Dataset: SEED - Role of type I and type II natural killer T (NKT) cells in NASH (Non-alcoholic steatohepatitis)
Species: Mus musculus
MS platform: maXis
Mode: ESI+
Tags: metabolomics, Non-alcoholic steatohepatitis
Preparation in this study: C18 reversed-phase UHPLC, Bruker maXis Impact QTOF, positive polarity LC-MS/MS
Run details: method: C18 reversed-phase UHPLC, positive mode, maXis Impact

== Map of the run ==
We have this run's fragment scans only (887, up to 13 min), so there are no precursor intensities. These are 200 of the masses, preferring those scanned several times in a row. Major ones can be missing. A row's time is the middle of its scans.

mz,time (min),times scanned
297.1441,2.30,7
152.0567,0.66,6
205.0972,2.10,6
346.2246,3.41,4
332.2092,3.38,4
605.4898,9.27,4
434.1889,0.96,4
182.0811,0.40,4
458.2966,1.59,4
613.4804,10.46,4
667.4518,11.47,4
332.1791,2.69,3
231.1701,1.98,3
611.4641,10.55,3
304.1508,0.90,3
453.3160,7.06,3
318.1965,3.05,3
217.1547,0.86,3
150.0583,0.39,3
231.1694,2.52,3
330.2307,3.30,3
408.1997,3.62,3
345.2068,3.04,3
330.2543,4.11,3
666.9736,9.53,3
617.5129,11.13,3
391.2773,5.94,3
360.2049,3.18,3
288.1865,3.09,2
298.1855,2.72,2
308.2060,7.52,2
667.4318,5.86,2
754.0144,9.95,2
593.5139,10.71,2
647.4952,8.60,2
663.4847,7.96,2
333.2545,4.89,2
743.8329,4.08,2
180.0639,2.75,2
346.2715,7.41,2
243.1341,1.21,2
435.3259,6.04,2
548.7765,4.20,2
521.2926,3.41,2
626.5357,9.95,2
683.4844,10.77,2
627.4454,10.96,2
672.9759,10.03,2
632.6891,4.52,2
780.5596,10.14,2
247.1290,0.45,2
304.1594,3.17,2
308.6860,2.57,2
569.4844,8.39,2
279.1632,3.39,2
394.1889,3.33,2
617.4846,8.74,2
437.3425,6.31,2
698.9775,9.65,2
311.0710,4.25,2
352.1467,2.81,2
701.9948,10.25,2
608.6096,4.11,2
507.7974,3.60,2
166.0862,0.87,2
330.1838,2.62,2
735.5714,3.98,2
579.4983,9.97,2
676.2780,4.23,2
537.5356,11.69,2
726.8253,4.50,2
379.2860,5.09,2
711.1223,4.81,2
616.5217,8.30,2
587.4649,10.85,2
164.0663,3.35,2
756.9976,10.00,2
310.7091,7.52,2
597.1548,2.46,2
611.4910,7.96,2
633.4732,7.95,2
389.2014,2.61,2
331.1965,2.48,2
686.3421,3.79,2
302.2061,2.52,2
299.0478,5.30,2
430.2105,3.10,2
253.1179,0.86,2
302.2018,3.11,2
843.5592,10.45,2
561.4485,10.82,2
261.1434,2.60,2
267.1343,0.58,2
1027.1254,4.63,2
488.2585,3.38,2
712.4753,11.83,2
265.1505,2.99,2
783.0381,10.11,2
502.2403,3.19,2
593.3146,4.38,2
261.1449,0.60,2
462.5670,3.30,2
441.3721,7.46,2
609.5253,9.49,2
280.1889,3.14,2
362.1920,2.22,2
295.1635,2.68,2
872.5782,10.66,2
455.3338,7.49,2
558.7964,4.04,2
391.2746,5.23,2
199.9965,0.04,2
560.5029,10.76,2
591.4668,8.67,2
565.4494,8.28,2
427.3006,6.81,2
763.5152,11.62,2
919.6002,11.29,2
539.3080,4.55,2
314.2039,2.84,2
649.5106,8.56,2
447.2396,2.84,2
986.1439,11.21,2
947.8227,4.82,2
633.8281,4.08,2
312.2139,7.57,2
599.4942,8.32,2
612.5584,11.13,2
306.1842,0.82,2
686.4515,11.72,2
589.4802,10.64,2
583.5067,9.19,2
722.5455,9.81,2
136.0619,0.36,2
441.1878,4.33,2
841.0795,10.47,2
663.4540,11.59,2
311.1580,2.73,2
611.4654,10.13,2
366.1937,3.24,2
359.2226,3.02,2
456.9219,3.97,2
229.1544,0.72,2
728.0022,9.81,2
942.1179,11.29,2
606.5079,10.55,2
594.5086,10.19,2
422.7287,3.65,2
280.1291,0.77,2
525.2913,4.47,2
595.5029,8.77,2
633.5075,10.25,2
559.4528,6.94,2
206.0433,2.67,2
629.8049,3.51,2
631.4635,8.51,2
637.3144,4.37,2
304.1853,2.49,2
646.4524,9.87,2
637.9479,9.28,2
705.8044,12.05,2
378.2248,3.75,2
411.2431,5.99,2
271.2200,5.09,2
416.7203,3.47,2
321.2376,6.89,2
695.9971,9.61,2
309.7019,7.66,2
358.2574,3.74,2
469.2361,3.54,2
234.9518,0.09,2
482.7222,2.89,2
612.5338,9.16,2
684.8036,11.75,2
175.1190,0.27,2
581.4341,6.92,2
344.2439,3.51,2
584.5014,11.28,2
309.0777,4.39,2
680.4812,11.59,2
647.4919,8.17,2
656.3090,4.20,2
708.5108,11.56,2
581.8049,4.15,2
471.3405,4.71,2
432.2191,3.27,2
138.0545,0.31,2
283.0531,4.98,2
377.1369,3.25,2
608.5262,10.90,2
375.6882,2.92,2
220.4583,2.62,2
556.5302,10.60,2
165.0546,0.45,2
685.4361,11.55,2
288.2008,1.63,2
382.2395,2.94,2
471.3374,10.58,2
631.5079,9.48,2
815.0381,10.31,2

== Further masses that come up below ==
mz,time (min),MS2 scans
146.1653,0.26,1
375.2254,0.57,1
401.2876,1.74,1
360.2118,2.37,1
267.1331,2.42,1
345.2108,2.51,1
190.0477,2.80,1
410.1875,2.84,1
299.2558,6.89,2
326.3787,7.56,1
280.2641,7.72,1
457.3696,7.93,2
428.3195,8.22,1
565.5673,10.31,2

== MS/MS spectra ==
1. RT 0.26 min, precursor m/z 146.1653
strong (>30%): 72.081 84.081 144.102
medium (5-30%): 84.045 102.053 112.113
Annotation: [M+H]+ of C7H19N3: spermidine, NCCCCNCCCN. Much of the strong signal is not assigned to this ion.

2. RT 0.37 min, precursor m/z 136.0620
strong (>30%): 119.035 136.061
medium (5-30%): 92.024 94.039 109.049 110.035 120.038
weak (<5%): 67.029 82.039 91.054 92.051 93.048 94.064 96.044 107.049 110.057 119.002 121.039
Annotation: [M+H]+ of Adenine (C5H5N5); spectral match. Nc1ncnc2[nH]cnc12.
Peaks: 136.061 precursor; 119.035 C5H3N4+; 109.049 C4H5N4+; 94.039 C4H4N3+; 92.024 C4H2N3+; 82.039 C3H4N3+; 67.029 C3H3N2+

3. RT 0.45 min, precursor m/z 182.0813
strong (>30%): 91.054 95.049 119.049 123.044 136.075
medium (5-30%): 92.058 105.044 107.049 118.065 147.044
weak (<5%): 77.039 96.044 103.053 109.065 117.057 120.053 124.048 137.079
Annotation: [M+H]+ of Tyrosine (C9H11NO3); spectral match. NC(Cc1ccc(O)cc1)C(=O)O.
Peaks: 147.044 C9H7O2+; 136.075 C8H10NO+ tyrosine immonium; 123.044 C7H7O2+; 119.049 C8H7O+; 118.065 C8H8N+; 109.065 C7H9O+ from *Cc1ccc(O)cc1; 107.049 C7H7O+ hydroxybenzyl; 103.053 C8H7+; 95.049 C6H7O+ from *c1ccc(O)cc1; 91.054 C7H7+ benzyl/tropylium; 77.039 C6H5+ phenyl

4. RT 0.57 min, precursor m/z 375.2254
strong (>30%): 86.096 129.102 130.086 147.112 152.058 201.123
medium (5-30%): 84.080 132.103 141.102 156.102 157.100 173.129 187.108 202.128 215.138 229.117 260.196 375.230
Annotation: [M+H]+ of C16H30N4O6; a weak lead is aspartylisoleucyllysine, CCC(C)C(NC(=O)C(N)CC(=O)O)C(=O)NC(CCCCN)C(=O)O or something close to it. Confidence 0.52.
Peaks: 260.196 C12H26N3O3+; 229.117 C10H17N2O4+; 215.138 C10H19N2O3+; 201.123 C9H17N2O3+; 187.108 C8H15N2O3+; 173.129 C8H17N2O2+; 157.100 C12H13+; 156.102 C8H14NO2+; 147.112 C6H15N2O2+; 141.102 C7H13N2O+; 132.103 C6H14NO2+; 130.086 C6H12NO2+; 129.102 C6H13N2O+; 86.096 C5H12N+; 84.080 C5H10N+
Candidates for C16H30N4O6 [M+H]+, with the chance of each: 0.06 aspartylisoleucyllysine, CCC(C)C(NC(=O)C(N)CC(=O)O)C(=O)NC(CCCCN)C(=O)O; 0.04 aspartylleucyllysine, CC(C)CC(NC(=O)C(N)CC(=O)O)C(=O)NC(CCCCN)C(=O)O; 0.90 not listed

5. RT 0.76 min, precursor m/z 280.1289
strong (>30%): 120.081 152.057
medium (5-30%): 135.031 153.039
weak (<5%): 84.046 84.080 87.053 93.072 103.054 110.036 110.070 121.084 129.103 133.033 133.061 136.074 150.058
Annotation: [M+H]+ of C13H17N3O4; a weak lead is Phe-Asn, NC(=O)CC(NC(=O)C(N)Cc1ccccc1)C(=O)O or something close to it. Confidence 0.69.
Peaks: 103.054 C8H7+

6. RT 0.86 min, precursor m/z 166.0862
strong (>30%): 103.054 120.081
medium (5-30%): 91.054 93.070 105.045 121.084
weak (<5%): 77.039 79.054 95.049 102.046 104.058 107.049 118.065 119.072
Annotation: Phenylalanine, C9H11NO2, [M+H]+, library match (level 2). SMILES NC(Cc1ccccc1)C(=O)O.
Peaks: 118.065 C8H8N+; 103.054 C8H7+; 95.049 C6H7O+; 93.070 C7H9+ from *Cc1ccccc1; 91.054 C7H7+ benzyl/tropylium; 79.054 C6H7+ from *c1ccccc1

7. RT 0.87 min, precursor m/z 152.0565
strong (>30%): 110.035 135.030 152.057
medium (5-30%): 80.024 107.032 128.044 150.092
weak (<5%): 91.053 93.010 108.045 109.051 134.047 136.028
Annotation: guanine, C5H5N5O, [M+H]+, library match (level 2). SMILES Nc1nc(=O)c2[nH]cnc2[nH]1.
Peaks: 152.057 precursor; 135.030 C5H3N4O+; 134.047 C5H4N5+; 110.035 C4H4N3O+; 109.051 C4H5N4+

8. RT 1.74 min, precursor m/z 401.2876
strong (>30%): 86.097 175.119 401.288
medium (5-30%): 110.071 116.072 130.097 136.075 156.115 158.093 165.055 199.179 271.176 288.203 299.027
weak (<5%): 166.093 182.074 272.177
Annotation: [M+H]+ of C18H36N6O4: isoleucylleucylarginine, CCC(C)C(N)C(=O)NC(CC(C)C)C(=O)NC(CCCN=C(N)N)C(=O)O, or an isomer much like it. Confidence 0.91.
Peaks: 401.288 precursor; 288.203 C12H26N5O3+; 271.176 C12H23N4O3+; 175.119 C6H15N4O2+; 165.055 C9H9O3+; 158.093 C6H12N3O2+; 136.075 C8H10NO+; 130.097 C5H12N3O+; 116.072 C5H10NO2+; 110.071 C5H8N3+; 86.097 C5H12N+

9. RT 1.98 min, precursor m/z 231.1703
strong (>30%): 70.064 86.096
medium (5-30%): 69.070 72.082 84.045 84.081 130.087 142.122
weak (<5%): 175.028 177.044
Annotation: [M+H]+ of C11H22N2O3; a weak lead is H-Ile-Val-OH, CCC(C)C(N)C(=O)NC(C(=O)O)C(C)C or something close to it. Confidence 0.56.
Peaks: 142.122 C8H16NO+; 130.087 C6H12NO2+; 86.096 C5H12N+; 84.081 C5H10N+; 84.045 C4H6NO+; 70.064 C4H8N+; 69.070 C5H9+
Candidates for C11H22N2O3 [M+H]+, with the chance of each: 0.11 H-Ile-Val-OH, CCC(C)C(N)C(=O)NC(C(=O)O)C(C)C; 0.09 Leucylvaline, CC(C)CC(N)C(=O)NC(C(=O)O)C(C)C; 0.80 not listed

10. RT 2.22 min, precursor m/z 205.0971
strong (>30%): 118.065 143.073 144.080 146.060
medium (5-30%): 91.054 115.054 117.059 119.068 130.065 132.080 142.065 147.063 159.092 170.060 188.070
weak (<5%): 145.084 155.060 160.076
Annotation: Level 2: Tryptophan | C11H12N2O2 | [M+H]+ | NC(Cc1c[nH]c2ccccc12)C(=O)O.
Peaks: 188.070 C11H10NO2+; 170.060 C11H8NO+; 159.092 C10H11N2+ tryptophan immonium; 146.060 C9H8NO+; 144.080 C10H10N+; 142.065 C10H8N+; 132.080 C9H10N+ from *Cc1c[nH]c2ccccc12; 130.065 C9H8N+ indolylmethyl (quinolinium); 118.065 C8H8N+ from *c1c[nH]c2ccccc12; 115.054 C9H7+; 91.054 C7H7+

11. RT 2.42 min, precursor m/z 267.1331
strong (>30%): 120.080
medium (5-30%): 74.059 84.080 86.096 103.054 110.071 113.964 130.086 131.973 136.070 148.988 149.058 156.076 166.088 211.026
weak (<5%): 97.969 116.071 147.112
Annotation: [M+H]+ of C13H18N2O4; a weak lead is H-Thr-Phe-OH, CC(O)C(N)C(=O)NC(Cc1ccccc1)C(=O)O or something close to it. Confidence 0.57. Likely class: Carboxylic acids and derivatives.
Peaks: 166.088 C9H12NO2+; 149.058 C9H9O2+; 147.112 C6H15N2O2+; 130.086 C6H12NO2+; 116.071 C5H10NO2+; 103.054 C8H7+; 86.096 C5H12N+; 84.080 C5H10N+; 74.059 C3H8NO+
Candidates for C13H18N2O4 [M+H]+, with the chance of each: 0.21 H-Thr-Phe-OH, CC(O)C(N)C(=O)NC(Cc1ccccc1)C(=O)O; 0.79 not listed

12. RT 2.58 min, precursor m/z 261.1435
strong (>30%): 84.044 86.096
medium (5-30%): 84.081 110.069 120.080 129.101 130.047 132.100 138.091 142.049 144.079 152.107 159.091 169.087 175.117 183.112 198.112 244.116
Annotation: Tentative: gamma-Glutamylleucine (C11H20N2O5, [M+H]+), CC(C)CC(NC(=O)CCC(N)C(=O)O)C(=O)O, or a close isomer.
Peaks: 244.116 C11H18NO5+; 198.112 C10H16NO3+; 152.107 C9H14NO+; 142.049 C6H8NO3+; 132.100 C6H14NO2+; 86.096 C5H12N+; 84.044 C4H6NO+

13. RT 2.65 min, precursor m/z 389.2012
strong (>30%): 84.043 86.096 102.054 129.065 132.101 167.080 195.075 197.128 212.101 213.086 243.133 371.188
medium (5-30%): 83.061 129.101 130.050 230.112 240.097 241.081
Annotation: [M+H]+ of C16H28N4O7; a weak lead is Glu-Gln-Leu, CC(C)CC(NC(=O)C(CCC(N)=O)NC(=O)C(N)CCC(=O)O)C(=O)O or something close to it. Confidence 0.51.
Peaks: 371.188 C16H27N4O6+; 243.133 C11H19N2O4+; 241.081 C10H13N2O5+; 240.097 C10H14N3O4+; 230.112 C9H16N3O4+; 213.086 C9H13N2O4+; 212.101 C9H14N3O3+; 197.128 C10H17N2O2+; 195.075 C9H11N2O3+; 167.080 C8H11N2O2+; 132.101 C6H14NO2+; 130.050 C5H8NO3+; 129.101 C6H13N2O+; 129.065 C5H9N2O2+; 102.054 C4H8NO2+; 86.096 C5H12N+; 84.043 C4H6NO+; 83.061 C4H7N2+
Candidates for C16H28N4O7 [M+H]+, with the chance of each: 0.19 Glu-Gln-Leu, CC(C)CC(NC(=O)C(CCC(N)=O)NC(=O)C(N)CCC(=O)O)C(=O)O; 0.06 Gln-Glu-Ile, CCC(C)C(NC(=O)C(CCC(=O)O)NC(=O)C(N)CCC(N)=O)C(=O)O; 0.05 Gln-Glu-Leu, CC(C)CC(NC(=O)C(CCC(=O)O)NC(=O)C(N)CCC(N)=O)C(=O)O; 0.04 Glu-Gln-Ile, CCC(C)C(NC(=O)C(CCC(N)=O)NC(=O)C(N)CCC(=O)O)C(=O)O; 0.66 not listed

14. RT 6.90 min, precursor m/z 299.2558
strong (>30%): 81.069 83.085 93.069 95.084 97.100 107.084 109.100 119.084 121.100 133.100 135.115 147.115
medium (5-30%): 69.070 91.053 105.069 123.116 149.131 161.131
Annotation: Tentatively the lipid FA 18:1;O (C18H34O3, [M+H]+). Confidence 0.51.
Peaks: 161.131 C12H17+; 149.131 C11H17+; 147.115 C11H15+; 135.115 C10H15+; 133.100 C10H13+; 123.116 C9H15+; 121.100 C9H13+; 119.084 C9H11+; 109.100 C8H13+; 107.084 C8H11+; 105.069 C8H9+; 97.100 C7H13+; 95.084 C7H11+; 93.069 C7H9+; 91.053 C7H7+; 83.085 C6H11+; 81.069 C6H9+; 69.070 C5H9+

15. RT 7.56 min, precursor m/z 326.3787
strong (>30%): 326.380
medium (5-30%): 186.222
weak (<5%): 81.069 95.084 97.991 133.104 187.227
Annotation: [M]+ of C22H48N; a weak lead is Didecyl-dimethylammonium, CCCCCCCCCC[N+](C)(C)CCCCCCCCCC or something close to it. Confidence 0.62. Likely class: Organonitrogen compounds.
Peaks: 326.380 precursor; 186.222 C12H28N+

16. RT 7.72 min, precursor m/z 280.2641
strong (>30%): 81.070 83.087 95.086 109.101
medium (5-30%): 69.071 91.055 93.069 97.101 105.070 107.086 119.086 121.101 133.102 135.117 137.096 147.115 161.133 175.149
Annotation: Tentatively the lipid FA 18:2 amide (C18H33NO, [M+H]+). Confidence 0.64.
Peaks: 147.115 C11H15+; 137.096 C9H13O+; 135.117 C10H15+; 133.102 C10H13+; 121.101 C9H13+; 119.086 C9H11+; 109.101 C8H13+; 107.086 C8H11+; 105.070 C8H9+; 97.101 C7H13+; 95.086 C7H11+; 93.069 C7H9+; 91.055 C7H7+; 83.087 C6H11+; 81.070 C6H9+; 69.071 C5H9+

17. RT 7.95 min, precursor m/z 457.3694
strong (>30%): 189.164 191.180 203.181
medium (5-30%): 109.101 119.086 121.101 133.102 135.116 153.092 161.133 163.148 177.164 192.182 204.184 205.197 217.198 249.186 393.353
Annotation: [M+H]+ of C30H48O3; a weak lead is Oleanolic acid, CC1(C)CCC2(C(=O)O)CCC3(C)C(=CCC4C5(C)CCC(O)C(C)(C)C5CCC43C)C2C1 or something close to it. Confidence 0.69.
Peaks: 393.353 C29H45+; 249.186 C16H25O2+; 205.197 C15H25+; 203.181 C15H23+; 191.180 C14H23+; 189.164 C14H21+; 177.164 C13H21+; 163.148 C12H19+; 161.133 C12H17+; 153.092 C9H13O2+; 135.116 C10H15+; 133.102 C10H13+; 121.101 C9H13+; 119.086 C9H11+; 109.101 C8H13+
Candidates for C30H48O3 [M+H]+, with the chance of each: 0.21 Oleanolic acid, CC1(C)CCC2(C(=O)O)CCC3(C)C(=CCC4C5(C)CCC(O)C(C)(C)C5CCC43C)C2C1; 0.12 Ursolic acid, CC1CCC2(C(=O)O)CCC3(C)C(=CCC4C5(C)CCC(O)C(C)(C)C5CCC43C)C2C1C; 0.07 Katonic acid, CC1(C(=O)O)CCC2(C)CCC3(C)C(=CCC4C5(C)CCC(O)C(C)(C)C5CCC43C)C2C1; 0.05 Ursolic acid (Malol), CC1CC(C(=O)O)C2CCC3(C)C(=CCC4C5(C)CCC(O)C(C)(C)C5CCC43C)C2C1C; 0.05 Oleanolic Acid (Caryophyllin), CC1(C)CC(C(=O)O)C2CCC3(C)C(=CCC4C5(C)CCC(O)C(C)(C)C5CCC43C)C2C1; 0.50 not listed

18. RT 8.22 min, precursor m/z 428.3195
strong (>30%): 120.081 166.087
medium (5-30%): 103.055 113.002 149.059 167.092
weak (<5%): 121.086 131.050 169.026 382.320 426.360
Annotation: [M+H]+ of FA 18:2 amide of phenylalanine, C27H41NO3; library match, given at the level the spectrum supports.
Peaks: 166.087 C9H12NO2+; 149.059 C9H9O2+; 131.050 C9H7O+; 103.055 C8H7+

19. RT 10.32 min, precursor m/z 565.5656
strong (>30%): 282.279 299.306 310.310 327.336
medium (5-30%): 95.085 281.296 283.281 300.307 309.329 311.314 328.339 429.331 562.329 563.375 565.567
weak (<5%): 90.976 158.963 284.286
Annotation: Likely N-[2-(hexadecanoylamino)ethyl]octadecanamide, CCCCCCCCCCCCCCCCCC(=O)NCCNC(=O)CCCCCCCCCCCCCCC or a close isomer (C36H72N2O2, [M+H]+). Confidence 0.72.
Peaks: 565.567 precursor; 327.336 C20H43N2O+; 310.310 C20H40NO+; 309.329 C20H41N2+; 299.306 C18H39N2O+; 282.279 C18H36NO+; 281.296 C18H37N2+; 95.085 C7H11+

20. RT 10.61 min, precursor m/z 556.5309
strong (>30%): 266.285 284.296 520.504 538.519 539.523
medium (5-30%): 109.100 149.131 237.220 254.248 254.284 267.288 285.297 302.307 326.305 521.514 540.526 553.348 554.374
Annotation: Likely the lipid Cer 34:0;O3 (C34H69NO4, [M+H]+). Confidence 0.85.
Peaks: 538.519 C34H68NO3+; 520.504 C34H66NO2+; 326.305 C20H40NO2+; 302.307 C18H40NO2+; 284.296 C18H38NO+; 266.285 C18H36N+; 254.284 C17H36N+; 254.248 C16H32NO+; 237.220 C16H29O+; 149.131 C11H17+; 109.100 C8H13+

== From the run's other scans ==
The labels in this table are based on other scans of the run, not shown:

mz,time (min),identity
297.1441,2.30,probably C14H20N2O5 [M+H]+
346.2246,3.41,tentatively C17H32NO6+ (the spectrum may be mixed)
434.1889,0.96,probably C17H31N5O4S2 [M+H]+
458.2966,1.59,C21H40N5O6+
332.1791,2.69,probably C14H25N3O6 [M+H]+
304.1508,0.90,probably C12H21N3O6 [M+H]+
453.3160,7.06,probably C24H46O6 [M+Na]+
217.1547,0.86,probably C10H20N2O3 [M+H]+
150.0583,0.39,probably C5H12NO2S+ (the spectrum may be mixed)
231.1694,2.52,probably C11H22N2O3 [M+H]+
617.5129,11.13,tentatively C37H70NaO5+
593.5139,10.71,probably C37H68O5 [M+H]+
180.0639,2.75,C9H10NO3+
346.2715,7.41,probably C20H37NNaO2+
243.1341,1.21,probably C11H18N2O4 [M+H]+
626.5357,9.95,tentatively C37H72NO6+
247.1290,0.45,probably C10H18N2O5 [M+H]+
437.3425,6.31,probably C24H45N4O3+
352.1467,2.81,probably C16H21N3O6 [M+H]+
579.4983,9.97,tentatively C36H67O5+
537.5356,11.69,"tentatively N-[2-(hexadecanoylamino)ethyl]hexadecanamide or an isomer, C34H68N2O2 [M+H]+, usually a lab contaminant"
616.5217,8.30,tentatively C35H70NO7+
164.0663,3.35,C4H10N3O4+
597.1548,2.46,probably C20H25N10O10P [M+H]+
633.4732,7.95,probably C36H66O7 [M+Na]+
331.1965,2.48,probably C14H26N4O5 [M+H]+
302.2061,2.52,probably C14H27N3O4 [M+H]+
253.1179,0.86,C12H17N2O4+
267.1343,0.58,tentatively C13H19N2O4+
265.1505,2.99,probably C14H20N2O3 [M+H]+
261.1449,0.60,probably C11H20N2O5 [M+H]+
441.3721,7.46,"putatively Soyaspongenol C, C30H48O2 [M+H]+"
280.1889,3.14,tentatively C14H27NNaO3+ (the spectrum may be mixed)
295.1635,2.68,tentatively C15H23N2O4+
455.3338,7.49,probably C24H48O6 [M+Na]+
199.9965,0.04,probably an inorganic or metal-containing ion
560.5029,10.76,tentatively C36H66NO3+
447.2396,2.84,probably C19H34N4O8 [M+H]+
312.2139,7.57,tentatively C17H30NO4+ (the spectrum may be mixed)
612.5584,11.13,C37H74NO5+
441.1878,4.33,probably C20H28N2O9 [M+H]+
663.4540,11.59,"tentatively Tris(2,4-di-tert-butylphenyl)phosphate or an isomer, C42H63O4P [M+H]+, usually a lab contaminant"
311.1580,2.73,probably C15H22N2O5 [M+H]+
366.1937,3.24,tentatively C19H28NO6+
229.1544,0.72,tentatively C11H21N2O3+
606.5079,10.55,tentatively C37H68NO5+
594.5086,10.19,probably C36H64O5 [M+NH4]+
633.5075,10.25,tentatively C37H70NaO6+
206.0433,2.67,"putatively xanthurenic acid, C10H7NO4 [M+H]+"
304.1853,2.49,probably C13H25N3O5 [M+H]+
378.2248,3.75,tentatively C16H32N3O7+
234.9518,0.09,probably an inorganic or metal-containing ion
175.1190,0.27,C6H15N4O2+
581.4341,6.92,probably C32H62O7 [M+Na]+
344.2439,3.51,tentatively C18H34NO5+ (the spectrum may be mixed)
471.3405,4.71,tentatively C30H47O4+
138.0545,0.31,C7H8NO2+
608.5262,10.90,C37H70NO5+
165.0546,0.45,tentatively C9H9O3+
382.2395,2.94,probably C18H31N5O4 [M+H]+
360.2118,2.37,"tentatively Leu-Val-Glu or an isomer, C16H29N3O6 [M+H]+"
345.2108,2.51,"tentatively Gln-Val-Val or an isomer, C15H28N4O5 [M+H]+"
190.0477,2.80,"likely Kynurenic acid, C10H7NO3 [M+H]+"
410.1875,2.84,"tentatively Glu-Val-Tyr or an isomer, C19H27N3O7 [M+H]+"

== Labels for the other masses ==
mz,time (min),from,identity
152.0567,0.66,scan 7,"putatively guanine, C5H5N5O [M+H]+"
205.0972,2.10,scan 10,"putatively Tryptophan, C11H12N2O2 [M+H]+"
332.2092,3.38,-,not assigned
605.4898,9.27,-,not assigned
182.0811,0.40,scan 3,"putatively Tyrosine, C9H11NO3 [M+H]+"
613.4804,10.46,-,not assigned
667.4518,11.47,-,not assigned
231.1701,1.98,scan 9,"tentatively H-Ile-Val-OH or an isomer, C11H22N2O3 [M+H]+"
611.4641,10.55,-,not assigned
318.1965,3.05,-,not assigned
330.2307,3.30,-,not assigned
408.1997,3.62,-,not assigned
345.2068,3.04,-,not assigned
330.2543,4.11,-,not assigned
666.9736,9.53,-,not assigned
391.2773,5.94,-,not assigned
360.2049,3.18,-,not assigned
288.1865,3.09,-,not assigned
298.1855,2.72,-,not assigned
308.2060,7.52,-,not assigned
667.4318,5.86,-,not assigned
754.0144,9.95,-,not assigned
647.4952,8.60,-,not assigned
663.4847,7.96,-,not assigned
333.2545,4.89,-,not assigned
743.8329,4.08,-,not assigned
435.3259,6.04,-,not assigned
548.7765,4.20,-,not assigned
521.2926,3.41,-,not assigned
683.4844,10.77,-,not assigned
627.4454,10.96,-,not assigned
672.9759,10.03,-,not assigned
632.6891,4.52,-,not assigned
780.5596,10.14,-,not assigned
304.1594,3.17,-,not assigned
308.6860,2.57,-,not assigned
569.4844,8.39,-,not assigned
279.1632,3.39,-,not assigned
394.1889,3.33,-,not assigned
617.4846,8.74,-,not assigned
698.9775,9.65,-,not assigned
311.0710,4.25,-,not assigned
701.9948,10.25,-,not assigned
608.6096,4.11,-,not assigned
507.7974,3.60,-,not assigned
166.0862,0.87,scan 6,"putatively Phenylalanine, C9H11NO2 [M+H]+"
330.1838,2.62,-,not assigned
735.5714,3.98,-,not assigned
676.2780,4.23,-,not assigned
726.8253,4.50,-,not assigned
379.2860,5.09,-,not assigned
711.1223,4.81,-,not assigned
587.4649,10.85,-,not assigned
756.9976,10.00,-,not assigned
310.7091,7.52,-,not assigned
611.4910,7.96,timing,probably [M+H]+ of the molecule that gives 633.4732 (C36H66O7)
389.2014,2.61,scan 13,"tentatively Glu-Gln-Leu or an isomer, C16H28N4O7 [M+H]+"
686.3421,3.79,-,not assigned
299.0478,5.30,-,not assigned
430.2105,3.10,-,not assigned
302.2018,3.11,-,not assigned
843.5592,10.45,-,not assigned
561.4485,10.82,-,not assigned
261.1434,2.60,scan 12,"tentatively gamma-Glutamylleucine or an isomer, C11H20N2O5 [M+H]+"
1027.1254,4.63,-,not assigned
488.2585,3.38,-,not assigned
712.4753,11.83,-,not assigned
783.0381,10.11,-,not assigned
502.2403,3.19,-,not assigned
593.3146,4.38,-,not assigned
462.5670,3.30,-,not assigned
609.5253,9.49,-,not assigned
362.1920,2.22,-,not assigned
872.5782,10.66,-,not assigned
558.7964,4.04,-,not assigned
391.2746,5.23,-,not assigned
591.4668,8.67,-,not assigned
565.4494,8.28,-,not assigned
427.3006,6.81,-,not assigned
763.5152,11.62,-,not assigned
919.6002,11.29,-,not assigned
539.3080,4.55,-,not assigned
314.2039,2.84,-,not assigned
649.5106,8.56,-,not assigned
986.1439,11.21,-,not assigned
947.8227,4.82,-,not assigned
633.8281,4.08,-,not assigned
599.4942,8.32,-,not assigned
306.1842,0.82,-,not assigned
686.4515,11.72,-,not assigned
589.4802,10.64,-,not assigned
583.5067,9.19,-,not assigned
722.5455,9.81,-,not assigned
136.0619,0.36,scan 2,"putatively Adenine, C5H5N5 [M+H]+"
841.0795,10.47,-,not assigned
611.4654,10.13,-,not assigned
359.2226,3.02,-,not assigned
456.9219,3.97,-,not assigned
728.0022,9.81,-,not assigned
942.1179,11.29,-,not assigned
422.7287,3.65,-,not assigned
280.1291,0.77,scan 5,"tentatively Phe-Asn or an isomer, C13H17N3O4 [M+H]+"
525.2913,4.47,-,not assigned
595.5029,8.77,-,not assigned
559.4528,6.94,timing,probably [M+H]+ of the molecule that gives 581.4341 (C32H62O7)
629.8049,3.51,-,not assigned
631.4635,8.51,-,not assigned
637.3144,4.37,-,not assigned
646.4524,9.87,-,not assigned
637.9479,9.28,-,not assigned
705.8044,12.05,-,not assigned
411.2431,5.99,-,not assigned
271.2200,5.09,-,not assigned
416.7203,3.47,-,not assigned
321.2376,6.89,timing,probably [M+Na]+ of the molecule that gives 299.2558 (tentatively FA 18:1;O)
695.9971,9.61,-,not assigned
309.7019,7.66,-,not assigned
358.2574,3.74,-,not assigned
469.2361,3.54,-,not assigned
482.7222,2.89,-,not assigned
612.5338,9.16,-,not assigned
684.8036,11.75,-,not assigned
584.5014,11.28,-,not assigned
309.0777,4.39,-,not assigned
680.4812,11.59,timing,"probably [M+NH4]+ of the molecule that gives 663.4540 (tentatively Tris(2,4-di-tert-butylphenyl)phosphate or an isomer), usually a lab contaminant"
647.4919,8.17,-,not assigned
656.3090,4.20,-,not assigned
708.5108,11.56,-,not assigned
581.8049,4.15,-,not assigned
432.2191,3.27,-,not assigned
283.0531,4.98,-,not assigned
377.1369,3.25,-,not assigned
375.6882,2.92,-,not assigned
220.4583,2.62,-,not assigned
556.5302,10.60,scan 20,"likely Cer 34:0;O3, C34H69NO4 [M+H]+"
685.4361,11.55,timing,"probably [M+Na]+ of the molecule that gives 663.4540 (tentatively Tris(2,4-di-tert-butylphenyl)phosphate or an isomer), usually a lab contaminant"
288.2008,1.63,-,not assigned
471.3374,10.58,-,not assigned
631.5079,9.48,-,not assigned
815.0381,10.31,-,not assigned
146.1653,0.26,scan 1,"likely spermidine, C7H19N3 [M+H]+ (the spectrum may be mixed)"
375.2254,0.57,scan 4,"tentatively aspartylisoleucyllysine or an isomer, C16H30N4O6 [M+H]+"
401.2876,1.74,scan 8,"isoleucylleucylarginine or an isomer, C18H36N6O4 [M+H]+"
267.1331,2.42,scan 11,"tentatively H-Thr-Phe-OH or an isomer, C13H18N2O4 [M+H]+"
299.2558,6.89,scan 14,"tentatively FA 18:1;O, C18H34O3 [M+H]+"
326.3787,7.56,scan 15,"tentatively Didecyl-dimethylammonium or an isomer, C22H48N [M]+, usually a lab contaminant"
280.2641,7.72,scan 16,"tentatively FA 18:2 amide, C18H33NO [M+H]+"
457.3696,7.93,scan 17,"tentatively Oleanolic acid or an isomer, C30H48O3 [M+H]+"
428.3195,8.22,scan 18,"putatively FA 18:2 amide of phenylalanine, C27H41NO3 [M+H]+"
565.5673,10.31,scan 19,"likely N-[2-(hexadecanoylamino)ethyl]octadecanamide or an isomer, C36H72N2O2 [M+H]+, usually a lab contaminant"

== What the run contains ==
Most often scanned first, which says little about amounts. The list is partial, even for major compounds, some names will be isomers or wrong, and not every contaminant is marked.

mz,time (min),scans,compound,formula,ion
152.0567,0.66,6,putatively guanine,C5H5N5O,[M+H]+
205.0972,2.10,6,putatively Tryptophan,C11H12N2O2,[M+H]+
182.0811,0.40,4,putatively Tyrosine,C9H11NO3,[M+H]+
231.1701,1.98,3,tentatively H-Ile-Val-OH or an isomer,C11H22N2O3,[M+H]+
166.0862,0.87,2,putatively Phenylalanine,C9H11NO2,[M+H]+
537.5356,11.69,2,"tentatively N-[2-(hexadecanoylamino)ethyl]hexadecanamide or an isomer, usually a lab contaminant",C34H68N2O2,[M+H]+
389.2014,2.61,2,tentatively Glu-Gln-Leu or an isomer,C16H28N4O7,[M+H]+
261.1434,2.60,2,tentatively gamma-Glutamylleucine or an isomer,C11H20N2O5,[M+H]+
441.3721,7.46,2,putatively Soyaspongenol C,C30H48O2,[M+H]+
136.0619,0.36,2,putatively Adenine,C5H5N5,[M+H]+
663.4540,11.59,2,"tentatively Tris(2,4-di-tert-butylphenyl)phosphate or an isomer, usually a lab contaminant",C42H63O4P,[M+H]+
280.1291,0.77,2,tentatively Phe-Asn or an isomer,C13H17N3O4,[M+H]+
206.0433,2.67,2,putatively xanthurenic acid,C10H7NO4,[M+H]+
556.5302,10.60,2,likely Cer 34:0;O3,C34H69NO4,[M+H]+
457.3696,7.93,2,tentatively Oleanolic acid or an isomer,C30H48O3,[M+H]+
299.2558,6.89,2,tentatively FA 18:1;O,C18H34O3,[M+H]+
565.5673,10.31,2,"likely N-[2-(hexadecanoylamino)ethyl]octadecanamide or an isomer, usually a lab contaminant",C36H72N2O2,[M+H]+
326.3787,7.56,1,"tentatively Didecyl-dimethylammonium or an isomer, usually a lab contaminant",C22H48N,[M]+
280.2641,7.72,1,tentatively FA 18:2 amide,C18H33NO,[M+H]+
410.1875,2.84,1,tentatively Glu-Val-Tyr or an isomer,C19H27N3O7,[M+H]+
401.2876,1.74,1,isoleucylleucylarginine or an isomer,C18H36N6O4,[M+H]+
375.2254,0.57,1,tentatively aspartylisoleucyllysine or an isomer,C16H30N4O6,[M+H]+
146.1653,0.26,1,likely spermidine (the spectrum may be mixed),C7H19N3,[M+H]+
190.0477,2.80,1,likely Kynurenic acid,C10H7NO3,[M+H]+
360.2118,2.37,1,tentatively Leu-Val-Glu or an isomer,C16H29N3O6,[M+H]+
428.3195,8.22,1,putatively FA 18:2 amide of phenylalanine,C27H41NO3,[M+H]+
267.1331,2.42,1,tentatively H-Thr-Phe-OH or an isomer,C13H18N2O4,[M+H]+
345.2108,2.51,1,tentatively Gln-Val-Val or an isomer,C15H28N4O5,[M+H]+